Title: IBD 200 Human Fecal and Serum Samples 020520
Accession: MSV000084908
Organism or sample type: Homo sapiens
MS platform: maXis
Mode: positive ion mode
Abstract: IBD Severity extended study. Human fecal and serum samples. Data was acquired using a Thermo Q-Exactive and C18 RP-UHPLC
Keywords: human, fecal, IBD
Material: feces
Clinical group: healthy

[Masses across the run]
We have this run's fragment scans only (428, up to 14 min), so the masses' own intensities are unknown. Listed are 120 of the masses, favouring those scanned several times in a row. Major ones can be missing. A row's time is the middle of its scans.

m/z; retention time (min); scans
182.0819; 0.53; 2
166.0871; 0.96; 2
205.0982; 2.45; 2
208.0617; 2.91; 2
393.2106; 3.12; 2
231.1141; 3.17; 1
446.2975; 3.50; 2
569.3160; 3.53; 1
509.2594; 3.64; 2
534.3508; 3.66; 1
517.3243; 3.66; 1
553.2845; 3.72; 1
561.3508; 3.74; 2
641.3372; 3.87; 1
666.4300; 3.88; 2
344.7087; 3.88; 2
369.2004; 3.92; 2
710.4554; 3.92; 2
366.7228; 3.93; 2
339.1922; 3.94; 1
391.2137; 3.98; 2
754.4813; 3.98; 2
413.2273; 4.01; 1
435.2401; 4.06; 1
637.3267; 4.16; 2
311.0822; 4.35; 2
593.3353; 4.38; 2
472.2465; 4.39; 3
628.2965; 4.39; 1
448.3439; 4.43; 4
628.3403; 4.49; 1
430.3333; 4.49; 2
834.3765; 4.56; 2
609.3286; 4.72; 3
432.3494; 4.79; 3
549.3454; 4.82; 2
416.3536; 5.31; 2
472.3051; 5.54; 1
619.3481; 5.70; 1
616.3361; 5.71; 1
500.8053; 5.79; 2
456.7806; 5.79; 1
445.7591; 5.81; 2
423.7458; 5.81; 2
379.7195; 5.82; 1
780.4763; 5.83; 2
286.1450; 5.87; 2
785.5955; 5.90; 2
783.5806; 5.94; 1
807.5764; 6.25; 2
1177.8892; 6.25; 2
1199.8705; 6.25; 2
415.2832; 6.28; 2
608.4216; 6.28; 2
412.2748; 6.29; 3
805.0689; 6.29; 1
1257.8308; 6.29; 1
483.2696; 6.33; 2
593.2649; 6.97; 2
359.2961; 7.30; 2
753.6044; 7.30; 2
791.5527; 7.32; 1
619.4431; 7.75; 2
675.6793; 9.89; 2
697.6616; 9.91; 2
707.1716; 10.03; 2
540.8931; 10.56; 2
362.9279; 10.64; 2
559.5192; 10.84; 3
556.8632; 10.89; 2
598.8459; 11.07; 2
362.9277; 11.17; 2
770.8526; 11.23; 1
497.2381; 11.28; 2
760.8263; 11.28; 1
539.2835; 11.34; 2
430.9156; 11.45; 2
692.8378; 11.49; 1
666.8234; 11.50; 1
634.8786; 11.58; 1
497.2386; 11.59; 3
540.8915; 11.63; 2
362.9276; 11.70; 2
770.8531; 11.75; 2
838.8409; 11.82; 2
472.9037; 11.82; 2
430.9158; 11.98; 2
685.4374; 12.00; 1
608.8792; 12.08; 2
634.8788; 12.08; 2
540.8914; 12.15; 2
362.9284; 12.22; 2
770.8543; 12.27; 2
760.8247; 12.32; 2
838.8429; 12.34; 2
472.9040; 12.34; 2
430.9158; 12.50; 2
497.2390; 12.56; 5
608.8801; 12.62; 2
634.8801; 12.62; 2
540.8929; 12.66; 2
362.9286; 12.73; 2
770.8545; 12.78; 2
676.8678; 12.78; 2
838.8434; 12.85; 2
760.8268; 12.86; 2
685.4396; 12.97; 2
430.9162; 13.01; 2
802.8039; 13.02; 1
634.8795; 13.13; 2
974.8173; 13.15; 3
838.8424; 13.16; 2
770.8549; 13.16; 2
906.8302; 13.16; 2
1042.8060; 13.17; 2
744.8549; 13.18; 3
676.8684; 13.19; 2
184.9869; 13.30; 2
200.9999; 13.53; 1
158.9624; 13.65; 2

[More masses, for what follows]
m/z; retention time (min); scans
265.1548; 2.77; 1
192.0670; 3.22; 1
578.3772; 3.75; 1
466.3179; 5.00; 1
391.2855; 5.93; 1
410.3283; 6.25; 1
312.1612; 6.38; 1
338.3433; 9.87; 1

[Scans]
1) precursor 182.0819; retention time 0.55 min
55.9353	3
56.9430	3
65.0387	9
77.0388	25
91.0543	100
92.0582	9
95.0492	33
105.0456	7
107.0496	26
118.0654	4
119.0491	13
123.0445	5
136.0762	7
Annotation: Putatively Tyrosine (C9H11NO3, [M+H]+): NC(Cc1ccc(O)cc1)C(=O)O. Belongs to Carboxylic acids and derivatives.
Peaks:
- m/z 65.0387 C5H5+
- m/z 77.0388 C6H5+ phenyl
- m/z 91.0543 C7H7+ benzyl/tropylium
- m/z 95.0492 C6H7O+ from *c1ccc(O)cc1
- m/z 107.0496 C7H7O+ hydroxybenzyl
- m/z 118.0654 C8H8N+
- m/z 119.0491 C8H7O+
- m/z 123.0445 C7H7O2+
- m/z 136.0762 C8H10NO+ tyrosine immonium

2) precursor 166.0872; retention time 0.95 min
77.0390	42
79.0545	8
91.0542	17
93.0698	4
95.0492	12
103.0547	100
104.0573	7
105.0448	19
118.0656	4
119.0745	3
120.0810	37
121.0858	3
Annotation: [M+H]+, C9H11NO2, NC(Cc1ccccc1)C(=O)O, Phenylalanine [level 2] A positional isomer or stereoisomer could give the same spectrum. Class: Organic acids and derivatives > Carboxylic acids and derivatives.
Peaks:
- m/z 77.0390 C6H5+ phenyl
- m/z 79.0545 C6H7+ from *c1ccccc1
- m/z 91.0542 C7H7+ benzyl/tropylium
- m/z 93.0698 C7H9+ from *Cc1ccccc1
- m/z 103.0547 C8H7+
- m/z 118.0656 C8H8N+
- m/z 120.0810 C8H10N+ phenylalanine immonium

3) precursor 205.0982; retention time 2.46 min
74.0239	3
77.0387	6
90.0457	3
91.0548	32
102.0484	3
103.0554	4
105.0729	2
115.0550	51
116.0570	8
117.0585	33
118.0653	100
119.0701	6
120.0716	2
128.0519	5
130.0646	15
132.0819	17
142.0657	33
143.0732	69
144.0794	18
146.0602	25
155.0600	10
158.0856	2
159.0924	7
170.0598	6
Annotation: [M+H]+, C11H12N2O2, NC(Cc1c[nH]c2ccccc12)C(=O)O, Tryptophan [level 2].
Peaks:
- m/z 74.0239 C2H4NO2+
- m/z 91.0548 C7H7+
- m/z 103.0554 C8H7+
- m/z 115.0550 C9H7+
- m/z 117.0585 C8H7N+•
- m/z 118.0653 C8H8N+ from *c1c[nH]c2ccccc12
- m/z 130.0646 C9H8N+ indolylmethyl (quinolinium)
- m/z 132.0819 C9H10N+ from *Cc1c[nH]c2ccccc12
- m/z 142.0657 C10H8N+
- m/z 143.0732 C10H9N+•
- m/z 146.0602 C9H8NO+
- m/z 155.0600 C10H7N2+
- m/z 159.0924 C10H11N2+ tryptophan immonium
- m/z 170.0598 C11H8NO+

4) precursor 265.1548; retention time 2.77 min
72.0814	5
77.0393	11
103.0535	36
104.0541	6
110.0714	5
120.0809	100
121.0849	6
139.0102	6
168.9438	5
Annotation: [M+H]+ of C14H20N2O3; a weak lead is Phenylalanylvaline, CC(C)C(NC(=O)C(N)Cc1ccccc1)C(=O)O or something close to it. Likely class: Carboxylic acids and derivatives. A better scan would help confirm this.
Peaks:
- m/z 72.0814 C4H10N+
- m/z 77.0393 C6H5+
- m/z 120.0809 C8H10N+

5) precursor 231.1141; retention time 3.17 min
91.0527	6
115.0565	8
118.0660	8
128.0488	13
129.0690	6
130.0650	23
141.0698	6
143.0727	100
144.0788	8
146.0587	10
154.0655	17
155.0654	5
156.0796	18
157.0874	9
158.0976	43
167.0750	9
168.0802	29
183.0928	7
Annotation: Level 2: Tetrahydroharman-3-carboxylic acid | C13H14N2O2 | [M+H]+ | O=C(O)C1Cc2c([nH]c3ccccc23)C(C)N1.
Peaks:
- m/z 118.0660 C8H8N+
- m/z 130.0650 C9H8N+ indolylmethyl (quinolinium)
- m/z 141.0698 C11H9+
- m/z 143.0727 C10H9N+•
- m/z 154.0655 C11H8N+
- m/z 158.0976 C11H12N+

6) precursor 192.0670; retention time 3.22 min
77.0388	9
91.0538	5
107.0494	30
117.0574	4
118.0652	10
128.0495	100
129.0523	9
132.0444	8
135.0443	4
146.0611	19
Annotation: Level 3: C10H9NO3 | [M+H]+ | (2-oxo-2,3-dihydro-1H-indol-3-yl)acetic acid or isomer | O=C(O)CC1C(=O)Nc2ccccc21 Alternative with the same formula: 2-oxo-1,2,3,4-tetrahydroquinoline-4-carboxylic acid (O=C1CC(C(=O)O)c2ccccc2N1).
Peaks:
- m/z 77.0388 C6H5+
- m/z 91.0538 C7H7+
- m/z 118.0652 C8H8N+
- m/z 128.0495 C9H6N+
- m/z 132.0444 C8H6NO+
- m/z 146.0611 C9H8NO+

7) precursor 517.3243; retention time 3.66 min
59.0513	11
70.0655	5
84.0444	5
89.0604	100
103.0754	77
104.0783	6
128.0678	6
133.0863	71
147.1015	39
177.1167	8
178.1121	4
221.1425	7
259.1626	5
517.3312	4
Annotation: Tentatively COCCOCCOCCOCCOCCOCCOCCOCCOCCOCCOCCO (C23H48O12, [M+H]+). Likely class: Organooxygen compounds.
Peaks:
- m/z 89.0604 C4H9O2+
- m/z 103.0754 C5H11O2+
- m/z 133.0863 C6H13O3+
- m/z 147.1015 C7H15O3+
Chance of each structure for C23H48O12 [M+H]+:
- COCCOCCOCCOCCOCCOCCOCCOCCOCCOCCOCCO, p=0.68
- other, p=0.32

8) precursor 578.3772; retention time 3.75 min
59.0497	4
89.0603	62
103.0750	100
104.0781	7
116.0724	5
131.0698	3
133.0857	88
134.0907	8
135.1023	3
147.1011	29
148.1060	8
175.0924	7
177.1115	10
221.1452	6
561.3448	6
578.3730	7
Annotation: Tentatively COCCOCCOCCOCCOCCOCCOCCOCCOCCOCCOCCOCCO (C25H52O13, [M+NH4]+). Likely class: Organooxygen compounds.
Peaks:
- m/z 59.0497 C3H7O+
- m/z 89.0603 C4H9O2+
- m/z 103.0750 C5H11O2+
- m/z 133.0857 C6H13O3+
- m/z 147.1011 C7H15O3+
- m/z 578.3730 C25H56NO13+ (precursor)
Chance of each structure for C25H52O13 [M+NH4]+:
- COCCOCCOCCOCCOCCOCCOCCOCCOCCOCCOCCOCCO, p=0.70
- other, p=0.30

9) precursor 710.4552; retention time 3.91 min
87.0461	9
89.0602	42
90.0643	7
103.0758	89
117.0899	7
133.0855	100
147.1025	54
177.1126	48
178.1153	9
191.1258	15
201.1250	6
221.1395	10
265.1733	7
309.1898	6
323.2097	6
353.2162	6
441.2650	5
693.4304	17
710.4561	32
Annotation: Tentatively COCCOCCOCCOCCOCCOCCOCCOCCOCCOCCOCCOCCOCCOCCOCCO (C31H64O16, [M+NH4]+). Likely class: Organooxygen compounds.
Peaks:
- m/z 89.0602 C4H9O2+
- m/z 103.0758 C5H11O2+
- m/z 133.0855 C6H13O3+
- m/z 147.1025 C7H15O3+
- m/z 177.1126 C8H17O4+
- m/z 221.1395 C10H21O5+
- m/z 693.4304 C31H65O16+
- m/z 710.4561 C31H68NO16+ (precursor)
Chance of each structure for C31H64O16 [M+NH4]+:
- COCCOCCOCCOCCOCCOCCOCCOCCOCCOCCOCCOCCOCCOCCOCCO, p=0.60
- other, p=0.40

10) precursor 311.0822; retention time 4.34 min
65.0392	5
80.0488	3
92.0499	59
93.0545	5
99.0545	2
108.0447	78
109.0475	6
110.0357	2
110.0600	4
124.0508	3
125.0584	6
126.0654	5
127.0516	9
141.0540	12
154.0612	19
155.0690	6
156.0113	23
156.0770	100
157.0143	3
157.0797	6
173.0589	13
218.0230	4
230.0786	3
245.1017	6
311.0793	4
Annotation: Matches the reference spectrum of Sulfadimethoxine. Formula C12H14N4O4S, ion [M+H]+, structure COc1cc(NS(=O)(=O)c2ccc(N)cc2)nc(OC)n1.
Peaks:
- m/z 65.0392 C5H5+
- m/z 80.0488 C5H6N+
- m/z 92.0499 C6H6N+ from *c1ccc(N)cc1
- m/z 108.0447 C6H6NO+
- m/z 124.0508 C5H6N3O+
- m/z 154.0612 C6H8N3O2+ from *Nc1cc(OC)nc(OC)n1
- m/z 156.0113 C6H6NO2S+ from *S(=O)(=O)c1ccc(N)cc1
- m/z 156.0770 C6H10N3O2+ from *Nc1cc(OC)nc(OC)n1
- m/z 173.0589 C9H7N3O+•
- m/z 218.0230 C6H8N3O4S+ from *S(=O)(=O)Nc1cc(OC)nc(OC)n1
- m/z 311.0793 C12H15N4O4S+ (precursor)

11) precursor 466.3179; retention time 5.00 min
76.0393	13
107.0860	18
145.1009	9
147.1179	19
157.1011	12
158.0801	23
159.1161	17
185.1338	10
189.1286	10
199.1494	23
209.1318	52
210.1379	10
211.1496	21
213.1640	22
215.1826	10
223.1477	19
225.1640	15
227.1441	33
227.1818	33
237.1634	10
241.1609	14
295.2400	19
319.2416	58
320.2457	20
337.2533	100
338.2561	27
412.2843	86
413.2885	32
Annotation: Level 3: C26H43NO6 | [M+H]+ | glycocholic acid or isomer | CC(CCC(=O)NCC(=O)O)C1CCC2C3C(O)CC4CC(O)CCC4(C)C3CC(O)C12C. Class: Lipids and lipid-like molecules / Steroids and steroid derivatives.
Peaks:
- m/z 76.0393 C2H6NO2+
- m/z 107.0860 C8H11+
- m/z 145.1009 C11H13+
- m/z 147.1179 C11H15+
- m/z 157.1011 C12H13+
- m/z 185.1338 C14H17+
- m/z 199.1494 C15H19+
- m/z 211.1496 C16H19+
- m/z 213.1640 C16H21+
- m/z 225.1640 C17H21+
- m/z 227.1441 C16H19O+
- m/z 319.2416 C24H31+
- m/z 337.2533 C24H33O+
- m/z 412.2843 C26H38NO3+

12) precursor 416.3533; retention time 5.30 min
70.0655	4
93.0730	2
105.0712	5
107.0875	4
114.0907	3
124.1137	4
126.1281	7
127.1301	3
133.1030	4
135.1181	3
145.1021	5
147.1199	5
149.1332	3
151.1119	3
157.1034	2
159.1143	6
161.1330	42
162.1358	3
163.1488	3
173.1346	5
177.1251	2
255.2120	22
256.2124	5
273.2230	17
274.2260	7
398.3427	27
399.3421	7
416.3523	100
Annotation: Tentative: Tomatidine (C27H45NO2, [M+H]+), CC1CCC2(NC1)OC1CC3C4CCC5CC(O)CCC5(C)C4CCC3(C)C1C2C, or a close isomer.
Peaks:
- m/z 70.0655 C4H8N+
- m/z 114.0907 C6H12NO+
- m/z 126.1281 C8H16N+
- m/z 135.1181 C10H15+
- m/z 145.1021 C11H13+
- m/z 161.1330 C12H17+
- m/z 255.2120 C19H27+
- m/z 273.2230 C19H29O+
- m/z 398.3427 C27H44NO+
- m/z 416.3523 C27H46NO2+ (precursor)

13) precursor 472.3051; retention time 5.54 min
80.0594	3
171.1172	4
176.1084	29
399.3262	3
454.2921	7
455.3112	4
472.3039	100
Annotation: Likely Glycoursodeoxycholic acid, CC(CCC(=O)NCC(=O)O)C1CCC2C3C(O)CC4CC(O)CCC4(C)C3CCC12C or a close isomer (C26H43NO5, [M+Na]+). Likely class: Steroids and steroid derivatives. A better scan would help confirm this.
Peaks:
- m/z 171.1172 C13H15+
- m/z 176.1084 C11H14NO+
- m/z 472.3039 C26H43NNaO5+ (precursor)
Chance of each structure for C26H43NO5 [M+Na]+:
- Glycoursodeoxycholic acid, CC(CCC(=O)NCC(=O)O)C1CCC2C3C(O)CC4CC(O)CCC4(C)C3CCC12C, p=0.18
- Glycohyodeoxycholic acid, CC(CCC(=O)NCC(=O)O)C1CCC2C3CC(O)C4CC(O)CCC4(C)C3CCC12C, p=0.09
- glycodeoxycholic acid, CC(CCC(=O)NCC(=O)O)C1CCC2C3CCC4CC(O)CCC4(C)C3CC(O)C12C, p=0.04
- other, p=0.69

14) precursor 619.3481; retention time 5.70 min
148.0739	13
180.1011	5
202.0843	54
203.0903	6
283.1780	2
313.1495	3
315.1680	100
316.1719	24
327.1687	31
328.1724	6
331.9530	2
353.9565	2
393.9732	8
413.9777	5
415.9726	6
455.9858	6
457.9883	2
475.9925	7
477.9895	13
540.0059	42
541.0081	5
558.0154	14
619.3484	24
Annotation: [M+Na]+ of C33H48N4O6, probably Stercobilinogen, CCC1C(=O)NC(Cc2[nH]c(Cc3[nH]c(CC4NC(=O)C(C)C4CC)c(C)c3CCC(=O)O)c(CCC(=O)O)c2C)C1C.
Peaks:
- m/z 148.0739 C7H11NNaO+
- m/z 202.0843 C10H13NNaO2+
- m/z 327.1687 C17H24N2NaO3+
- m/z 619.3484 C33H48N4NaO6+ (precursor)
Chance of each structure for C33H48N4O6 [M+Na]+:
- Stercobilinogen, CCC1C(=O)NC(Cc2[nH]c(Cc3[nH]c(CC4NC(=O)C(C)C4CC)c(C)c3CCC(=O)O)c(CCC(=O)O)c2C)C1C, p=0.71
- other, p=0.29

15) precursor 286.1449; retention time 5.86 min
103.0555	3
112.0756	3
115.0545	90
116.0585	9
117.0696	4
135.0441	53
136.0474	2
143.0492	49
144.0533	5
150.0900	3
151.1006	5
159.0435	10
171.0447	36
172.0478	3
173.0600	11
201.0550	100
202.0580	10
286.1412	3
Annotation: Neutral formula C17H19NO3 ([M+H]+); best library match Piperine, SMILES O=C(C=CC=Cc1ccc2c(c1)OCO2)N1CCCCC1. (Alkaloids and derivatives).
Peaks:
- m/z 103.0555 C8H7+
- m/z 112.0756 C6H10NO+ from *C(=O)N1CCCCC1
- m/z 115.0545 C9H7+
- m/z 117.0696 C9H9+
- m/z 135.0441 C8H7O2+
- m/z 143.0492 C10H7O+
- m/z 159.0435 C10H7O2+
- m/z 171.0447 C11H7O2+
- m/z 173.0600 C11H9O2+ from *C=CC=Cc1ccc2c(c1)OCO2
- m/z 201.0550 C12H9O3+ from *C(=O)C=CC=Cc1ccc2c(c1)OCO2
- m/z 286.1412 C17H20NO3+ (precursor)

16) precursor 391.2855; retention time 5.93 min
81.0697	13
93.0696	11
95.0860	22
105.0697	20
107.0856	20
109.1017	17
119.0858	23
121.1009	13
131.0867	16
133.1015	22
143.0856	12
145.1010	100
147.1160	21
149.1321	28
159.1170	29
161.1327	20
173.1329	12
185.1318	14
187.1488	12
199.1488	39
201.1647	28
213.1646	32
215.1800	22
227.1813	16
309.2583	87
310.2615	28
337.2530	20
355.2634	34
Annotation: C24H38O4, seen as [M+H]+. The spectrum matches 12-Ketolithocholic acid, CC(CCC(=O)O)C1CCC2C3CCC4CC(O)CCC4(C)C3CC(=O)C12C (MSI level 2). Compound class: Lipids and lipid-like molecules / Steroids and steroid derivatives.
Peaks:
- m/z 81.0697 C6H9+
- m/z 93.0696 C7H9+
- m/z 95.0860 C7H11+
- m/z 105.0697 C8H9+
- m/z 107.0856 C8H11+
- m/z 109.1017 C8H13+
- m/z 119.0858 C9H11+
- m/z 121.1009 C9H13+
- m/z 131.0867 C10H11+
- m/z 133.1015 C10H13+
- m/z 145.1010 C11H13+
- m/z 149.1321 C11H17+
- m/z 159.1170 C12H15+
- m/z 161.1327 C12H17+
- m/z 173.1329 C13H17+
- m/z 187.1488 C14H19+
- m/z 199.1488 C15H19+
- m/z 201.1647 C15H21+
- m/z 213.1646 C16H21+
- m/z 215.1800 C16H23+
- m/z 309.2583 C23H33+
- m/z 337.2530 C24H33O+
- m/z 355.2634 C24H35O2+

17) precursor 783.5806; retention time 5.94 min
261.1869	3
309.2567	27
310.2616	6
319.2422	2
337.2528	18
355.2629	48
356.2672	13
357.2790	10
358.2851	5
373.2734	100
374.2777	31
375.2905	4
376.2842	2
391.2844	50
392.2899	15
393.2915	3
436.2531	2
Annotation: [M+H]+ of C48H78O8; a weak lead is CC(CCC(=O)O)C1CCC2C3C(O)CC4CC(OC(=O)CCC(C)C5CCC6C7C(O)CC8CC(O)CCC8(C)C7CC(O)C56C)CCC4(C)C3CCC12C or something close to it. A better scan would help confirm this.
Peaks:
- m/z 337.2528 C24H33O+
- m/z 355.2629 C24H35O2+
- m/z 357.2790 C24H37O2+
- m/z 373.2734 C24H37O3+
- m/z 391.2844 C24H39O4+
Chance of each structure for C48H78O8 [M+H]+:
- CC(CCC(=O)O)C1CCC2C3C(O)CC4CC(OC(=O)CCC(C)C5CCC6C7C(O)CC8CC(O)CCC8(C)C7CC(O)C56C)CCC4(C)C3CCC12C, p=0.27
- CC(CCC(=O)OC1CCC2(C)C(C1)CC(O)C1C2CC(O)C2(C)C(C(C)CCC(=O)O)CCC12)C1CCC2C3CCC4CC(O)CCC4(C)C3CC(O)C12C, p=0.07
- CC(CCC(=O)OC1CCC2(C)C(C1)CC(O)C1C2CC(O)C2(C)C(C(C)CCC(=O)O)CCC12)C1CCC2C3C(O)CC4CC(O)CCC4(C)C3CCC12C, p=0.05
- other, p=0.61

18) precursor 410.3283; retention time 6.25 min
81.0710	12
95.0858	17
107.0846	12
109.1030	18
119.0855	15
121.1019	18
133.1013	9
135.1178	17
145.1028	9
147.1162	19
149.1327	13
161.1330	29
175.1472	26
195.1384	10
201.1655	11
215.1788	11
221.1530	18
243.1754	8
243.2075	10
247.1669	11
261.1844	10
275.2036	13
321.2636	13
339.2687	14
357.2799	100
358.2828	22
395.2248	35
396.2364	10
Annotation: Likely Deoxycholic acid, CC(CCC(=O)O)C1CCC2C3CCC4CC(O)CCC4(C)C3CC(O)C12C or a close isomer (C24H40O4, [M+NH4]+). A better scan would help confirm this.
Peaks:
- m/z 81.0710 C6H9+
- m/z 95.0858 C7H11+
- m/z 119.0855 C9H11+
- m/z 121.1019 C9H13+
- m/z 133.1013 C10H13+
- m/z 135.1178 C10H15+
- m/z 149.1327 C11H17+
- m/z 161.1330 C12H17+
- m/z 195.1384 C12H19O2+
- m/z 339.2687 C24H35O+
- m/z 357.2799 C24H37O2+
Chance of each structure for C24H40O4 [M+NH4]+:
- Deoxycholic acid, CC(CCC(=O)O)C1CCC2C3CCC4CC(O)CCC4(C)C3CC(O)C12C, p=0.13
- Hyodeoxycholic acid, CC(CCC(=O)O)C1CCC2C3CC(O)C4CC(O)CCC4(C)C3CCC12C, p=0.10
- ChenoDeoxyCholic acid, CC(CCC(=O)O)C1CCC2C3C(O)CC4CC(O)CCC4(C)C3CCC12C, p=0.07
- CC1CCC2(C)C(C1)CC(O)C1C3CCC(C(C)CCC(=O)O)C3C(O)CC12, p=0.06
- CC(CCC(=O)O)C1CCC2C3CCC4CC(O)CCC4(C)C3C(O)CC12C, p=0.04
- other, p=0.60

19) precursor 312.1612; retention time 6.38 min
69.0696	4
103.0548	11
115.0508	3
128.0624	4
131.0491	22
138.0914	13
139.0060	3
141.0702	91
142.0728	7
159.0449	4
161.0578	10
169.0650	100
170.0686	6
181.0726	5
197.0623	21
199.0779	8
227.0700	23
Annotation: [M+H]+ of C19H21NO3, probably Piperettine, O=C(C=CC=CC=Cc1ccc2c(c1)OCO2)N1CCCCC1.
Peaks:
- m/z 103.0548 C8H7+
- m/z 131.0491 C9H7O+
- m/z 138.0914 C8H12NO+ from *C=CC(=O)N1CCCCC1
- m/z 141.0702 C11H9+
- m/z 169.0650 C12H9O+
- m/z 227.0700 C14H11O3+ from *C(=O)C=CC=CC=Cc1ccc2c(c1)OCO2
Chance of each structure for C19H21NO3 [M+H]+:
- Piperettine, O=C(C=CC=CC=Cc1ccc2c(c1)OCO2)N1CCCCC1, p=0.70
- other, p=0.30

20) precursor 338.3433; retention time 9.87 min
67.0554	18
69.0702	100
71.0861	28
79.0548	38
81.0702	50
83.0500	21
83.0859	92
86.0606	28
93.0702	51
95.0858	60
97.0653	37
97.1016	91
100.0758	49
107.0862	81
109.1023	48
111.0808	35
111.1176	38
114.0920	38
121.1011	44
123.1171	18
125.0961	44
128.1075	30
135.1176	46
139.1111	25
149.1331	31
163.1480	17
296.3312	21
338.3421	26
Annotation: C22H43NO, [M+H]+: FA 22:1 amide or an isomer (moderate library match). (fatty acid amide).
Peaks:
- m/z 67.0554 C5H7+
- m/z 69.0702 C5H9+
- m/z 71.0861 C5H11+
- m/z 81.0702 C6H9+
- m/z 83.0859 C6H11+
- m/z 86.0606 C4H8NO+
- m/z 93.0702 C7H9+
- m/z 95.0858 C7H11+
- m/z 97.0653 C6H9O+
- m/z 97.1016 C7H13+
- m/z 100.0758 C5H10NO+
- m/z 107.0862 C8H11+
- m/z 109.1023 C8H13+
- m/z 111.0808 C7H11O+
- m/z 111.1176 C8H15+
- m/z 114.0920 C6H12NO+
- m/z 121.1011 C9H13+
- m/z 123.1171 C9H15+
- m/z 125.0961 C8H13O+
- m/z 128.1075 C7H14NO+
- m/z 135.1176 C10H15+
- m/z 149.1331 C11H17+
- m/z 163.1480 C12H19+
- m/z 338.3421 C22H44NO+ (precursor)

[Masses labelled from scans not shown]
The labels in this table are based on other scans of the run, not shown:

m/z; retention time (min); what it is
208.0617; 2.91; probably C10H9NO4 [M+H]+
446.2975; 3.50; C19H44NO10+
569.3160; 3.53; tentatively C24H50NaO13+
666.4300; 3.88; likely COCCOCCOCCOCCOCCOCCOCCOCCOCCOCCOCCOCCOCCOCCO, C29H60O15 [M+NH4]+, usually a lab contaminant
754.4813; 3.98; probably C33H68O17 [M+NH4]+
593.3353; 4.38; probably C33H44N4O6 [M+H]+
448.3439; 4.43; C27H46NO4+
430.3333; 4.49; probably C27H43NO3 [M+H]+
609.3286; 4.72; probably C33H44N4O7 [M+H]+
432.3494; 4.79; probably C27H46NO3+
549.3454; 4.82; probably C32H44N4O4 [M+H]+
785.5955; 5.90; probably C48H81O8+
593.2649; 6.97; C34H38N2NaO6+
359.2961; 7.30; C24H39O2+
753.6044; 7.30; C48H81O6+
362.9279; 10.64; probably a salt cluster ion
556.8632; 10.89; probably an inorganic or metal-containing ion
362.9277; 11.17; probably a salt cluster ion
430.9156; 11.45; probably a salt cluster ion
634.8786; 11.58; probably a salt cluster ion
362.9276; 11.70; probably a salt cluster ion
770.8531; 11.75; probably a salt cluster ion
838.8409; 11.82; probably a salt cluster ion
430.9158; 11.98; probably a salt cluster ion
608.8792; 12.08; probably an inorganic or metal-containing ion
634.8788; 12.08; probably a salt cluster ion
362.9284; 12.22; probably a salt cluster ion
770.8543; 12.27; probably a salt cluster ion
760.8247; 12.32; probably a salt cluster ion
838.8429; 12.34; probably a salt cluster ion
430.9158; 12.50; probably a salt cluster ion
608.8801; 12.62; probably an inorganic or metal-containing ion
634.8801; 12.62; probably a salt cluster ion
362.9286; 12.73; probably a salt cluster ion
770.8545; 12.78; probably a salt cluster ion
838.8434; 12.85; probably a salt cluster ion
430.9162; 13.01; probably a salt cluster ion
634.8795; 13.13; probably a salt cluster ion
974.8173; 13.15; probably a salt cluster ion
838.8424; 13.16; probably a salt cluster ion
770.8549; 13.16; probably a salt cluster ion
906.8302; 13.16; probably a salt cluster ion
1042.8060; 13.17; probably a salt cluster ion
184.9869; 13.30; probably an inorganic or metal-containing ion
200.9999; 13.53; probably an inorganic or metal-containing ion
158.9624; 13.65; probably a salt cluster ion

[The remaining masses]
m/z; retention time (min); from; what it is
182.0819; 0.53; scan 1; putatively Tyrosine, C9H11NO3 [M+H]+
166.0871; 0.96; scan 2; putatively Phenylalanine, C9H11NO2 [M+H]+
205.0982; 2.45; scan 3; putatively Tryptophan, C11H12N2O2 [M+H]+
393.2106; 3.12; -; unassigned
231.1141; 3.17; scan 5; putatively Tetrahydroharman-3-carboxylic acid, C13H14N2O2 [M+H]+
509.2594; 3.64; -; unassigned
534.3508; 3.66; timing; probably [M+NH4]+ of the molecule that gives 517.3243 (tentatively COCCOCCOCCOCCOCCOCCOCCOCCOCCOCCOCCO), usually a lab contaminant
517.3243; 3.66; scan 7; tentatively COCCOCCOCCOCCOCCOCCOCCOCCOCCOCCOCCO, C23H48O12 [M+H]+, usually a lab contaminant
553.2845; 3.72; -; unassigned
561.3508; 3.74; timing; probably [M+H]+ of the molecule that gives 578.3772 (tentatively COCCOCCOCCOCCOCCOCCOCCOCCOCCOCCOCCOCCO), usually a lab contaminant
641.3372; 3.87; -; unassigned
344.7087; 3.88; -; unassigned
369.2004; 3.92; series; likely a PEG-type polymer or detergent, in a series 44.026 Da apart in neutral mass
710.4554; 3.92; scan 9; tentatively COCCOCCOCCOCCOCCOCCOCCOCCOCCOCCOCCOCCOCCOCCOCCO, C31H64O16 [M+NH4]+, usually a lab contaminant
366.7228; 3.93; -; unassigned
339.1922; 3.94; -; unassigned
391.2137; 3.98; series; likely a PEG-type polymer or detergent, in a series 44.026 Da apart in neutral mass
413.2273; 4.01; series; likely a PEG-type polymer or detergent, in a series 44.026 Da apart in neutral mass
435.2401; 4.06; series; likely a PEG-type polymer or detergent, in a series 44.026 Da apart in neutral mass
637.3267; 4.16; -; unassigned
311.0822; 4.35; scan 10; putatively Sulfadimethoxine, C12H14N4O4S [M+H]+, often an added standard
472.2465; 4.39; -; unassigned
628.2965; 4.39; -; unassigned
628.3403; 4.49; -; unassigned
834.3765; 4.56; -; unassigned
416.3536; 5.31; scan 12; tentatively Tomatidine or an isomer, C27H45NO2 [M+H]+
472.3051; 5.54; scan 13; likely Glycoursodeoxycholic acid or an isomer, C26H43NO5 [M+Na]+
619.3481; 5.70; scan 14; likely Stercobilinogen, C33H48N4O6 [M+Na]+
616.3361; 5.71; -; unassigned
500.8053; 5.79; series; likely a PEG-type polymer or detergent, in a series 44.026 Da apart in neutral mass
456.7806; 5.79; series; likely a PEG-type polymer or detergent, in a series 44.026 Da apart in neutral mass
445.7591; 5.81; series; likely a PEG-type polymer or detergent, in a series 44.026 Da apart in neutral mass
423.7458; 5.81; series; likely a PEG-type polymer or detergent, in a series 44.026 Da apart in neutral mass
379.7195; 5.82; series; likely a PEG-type polymer or detergent, in a series 44.026 Da apart in neutral mass
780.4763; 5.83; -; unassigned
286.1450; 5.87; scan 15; putatively Piperine, C17H19NO3 [M+H]+
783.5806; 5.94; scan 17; tentatively CC(CCC(=O)O)C1CCC2C3C(O)CC4CC(OC(=O)CCC(C)C5CCC6C7C(O)CC8CC(O)CCC8(C)C7CC(O)C56C)CCC4(C)C3CCC12C or an isomer, C48H78O8 [M+H]+
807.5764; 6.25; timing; probably [2M+Na]+ of the molecule that gives 410.3283 (likely Deoxycholic acid or an isomer)
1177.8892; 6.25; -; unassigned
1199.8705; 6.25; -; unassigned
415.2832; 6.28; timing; probably [M+Na]+ of the molecule that gives 410.3283 (likely Deoxycholic acid or an isomer)
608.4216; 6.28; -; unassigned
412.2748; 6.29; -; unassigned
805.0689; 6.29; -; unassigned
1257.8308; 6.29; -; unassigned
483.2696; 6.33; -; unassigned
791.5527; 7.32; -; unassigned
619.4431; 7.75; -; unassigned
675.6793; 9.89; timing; probably [2M+H]+ of the molecule that gives 338.3433 (tentatively FA 22:1 amide or an isomer), usually a lab contaminant
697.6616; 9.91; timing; probably [2M+Na]+ of the molecule that gives 338.3433 (tentatively FA 22:1 amide or an isomer), usually a lab contaminant
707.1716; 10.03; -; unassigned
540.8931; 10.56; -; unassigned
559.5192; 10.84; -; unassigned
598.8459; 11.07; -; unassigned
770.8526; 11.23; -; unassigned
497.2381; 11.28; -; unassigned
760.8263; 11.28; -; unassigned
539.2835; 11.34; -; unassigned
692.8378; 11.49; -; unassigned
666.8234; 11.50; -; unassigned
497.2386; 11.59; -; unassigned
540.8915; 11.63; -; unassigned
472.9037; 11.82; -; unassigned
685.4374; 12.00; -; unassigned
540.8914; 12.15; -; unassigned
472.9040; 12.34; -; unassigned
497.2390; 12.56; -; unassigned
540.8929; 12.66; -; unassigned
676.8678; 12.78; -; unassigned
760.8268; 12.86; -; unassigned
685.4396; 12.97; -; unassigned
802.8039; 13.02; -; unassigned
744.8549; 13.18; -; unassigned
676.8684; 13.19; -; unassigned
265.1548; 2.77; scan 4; tentatively Phenylalanylvaline or an isomer, C14H20N2O3 [M+H]+
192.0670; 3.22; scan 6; tentatively (2-oxo-2,3-dihydro-1H-indol-3-yl)acetic acid or an isomer, C10H9NO3 [M+H]+
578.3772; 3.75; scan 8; tentatively COCCOCCOCCOCCOCCOCCOCCOCCOCCOCCOCCOCCO, C25H52O13 [M+NH4]+, usually a lab contaminant
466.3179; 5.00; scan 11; tentatively glycocholic acid or an isomer, C26H43NO6 [M+H]+
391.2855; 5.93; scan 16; putatively 12-Ketolithocholic acid, C24H38O4 [M+H]+
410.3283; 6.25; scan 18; likely Deoxycholic acid or an isomer, C24H40O4 [M+NH4]+
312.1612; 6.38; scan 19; likely Piperettine, C19H21NO3 [M+H]+
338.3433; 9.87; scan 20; tentatively FA 22:1 amide or an isomer, C22H43NO [M+H]+, usually a lab contaminant

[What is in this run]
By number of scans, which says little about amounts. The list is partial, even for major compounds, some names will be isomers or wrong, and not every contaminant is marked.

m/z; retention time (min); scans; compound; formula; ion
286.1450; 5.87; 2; putatively Piperine; C17H19NO3; [M+H]+
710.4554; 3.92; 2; tentatively COCCOCCOCCOCCOCCOCCOCCOCCOCCOCCOCCOCCOCCOCCOCCO, usually a lab contaminant; C31H64O16; [M+NH4]+
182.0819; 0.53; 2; putatively Tyrosine; C9H11NO3; [M+H]+
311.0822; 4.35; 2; putatively Sulfadimethoxine, often an added standard; C12H14N4O4S; [M+H]+
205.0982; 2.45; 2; putatively Tryptophan; C11H12N2O2; [M+H]+
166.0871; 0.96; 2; putatively Phenylalanine; C9H11NO2; [M+H]+
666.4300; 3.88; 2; likely COCCOCCOCCOCCOCCOCCOCCOCCOCCOCCOCCOCCOCCOCCO, usually a lab contaminant; C29H60O15; [M+NH4]+
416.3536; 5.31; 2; tentatively Tomatidine or an isomer; C27H45NO2; [M+H]+
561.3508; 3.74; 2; tentatively COCCOCCOCCOCCOCCOCCOCCOCCOCCOCCOCCOCCO, usually a lab contaminant; C25H52O13; probably [M+H]+
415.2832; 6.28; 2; likely Deoxycholic acid or an isomer; C24H40O4; probably [M+Na]+
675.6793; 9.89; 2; tentatively FA 22:1 amide or an isomer, usually a lab contaminant; C22H43NO; probably [2M+H]+
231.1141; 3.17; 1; putatively Tetrahydroharman-3-carboxylic acid; C13H14N2O2; [M+H]+
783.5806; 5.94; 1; tentatively CC(CCC(=O)O)C1CCC2C3C(O)CC4CC(OC(=O)CCC(C)C5CCC6C7C(O)CC8CC(O)CCC8(C)C7CC(O)C56C)CCC4(C)C3CCC12C or an isomer; C48H78O8; [M+H]+
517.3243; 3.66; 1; tentatively COCCOCCOCCOCCOCCOCCOCCOCCOCCOCCOCCO, usually a lab contaminant; C23H48O12; [M+H]+
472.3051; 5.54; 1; likely Glycoursodeoxycholic acid or an isomer; C26H43NO5; [M+Na]+
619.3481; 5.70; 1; likely Stercobilinogen; C33H48N4O6; [M+Na]+
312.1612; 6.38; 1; likely Piperettine; C19H21NO3; [M+H]+
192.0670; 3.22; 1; tentatively (2-oxo-2,3-dihydro-1H-indol-3-yl)acetic acid or an isomer; C10H9NO3; [M+H]+
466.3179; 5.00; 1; tentatively glycocholic acid or an isomer; C26H43NO6; [M+H]+
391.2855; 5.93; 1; putatively 12-Ketolithocholic acid; C24H38O4; [M+H]+
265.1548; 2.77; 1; tentatively Phenylalanylvaline or an isomer; C14H20N2O3; [M+H]+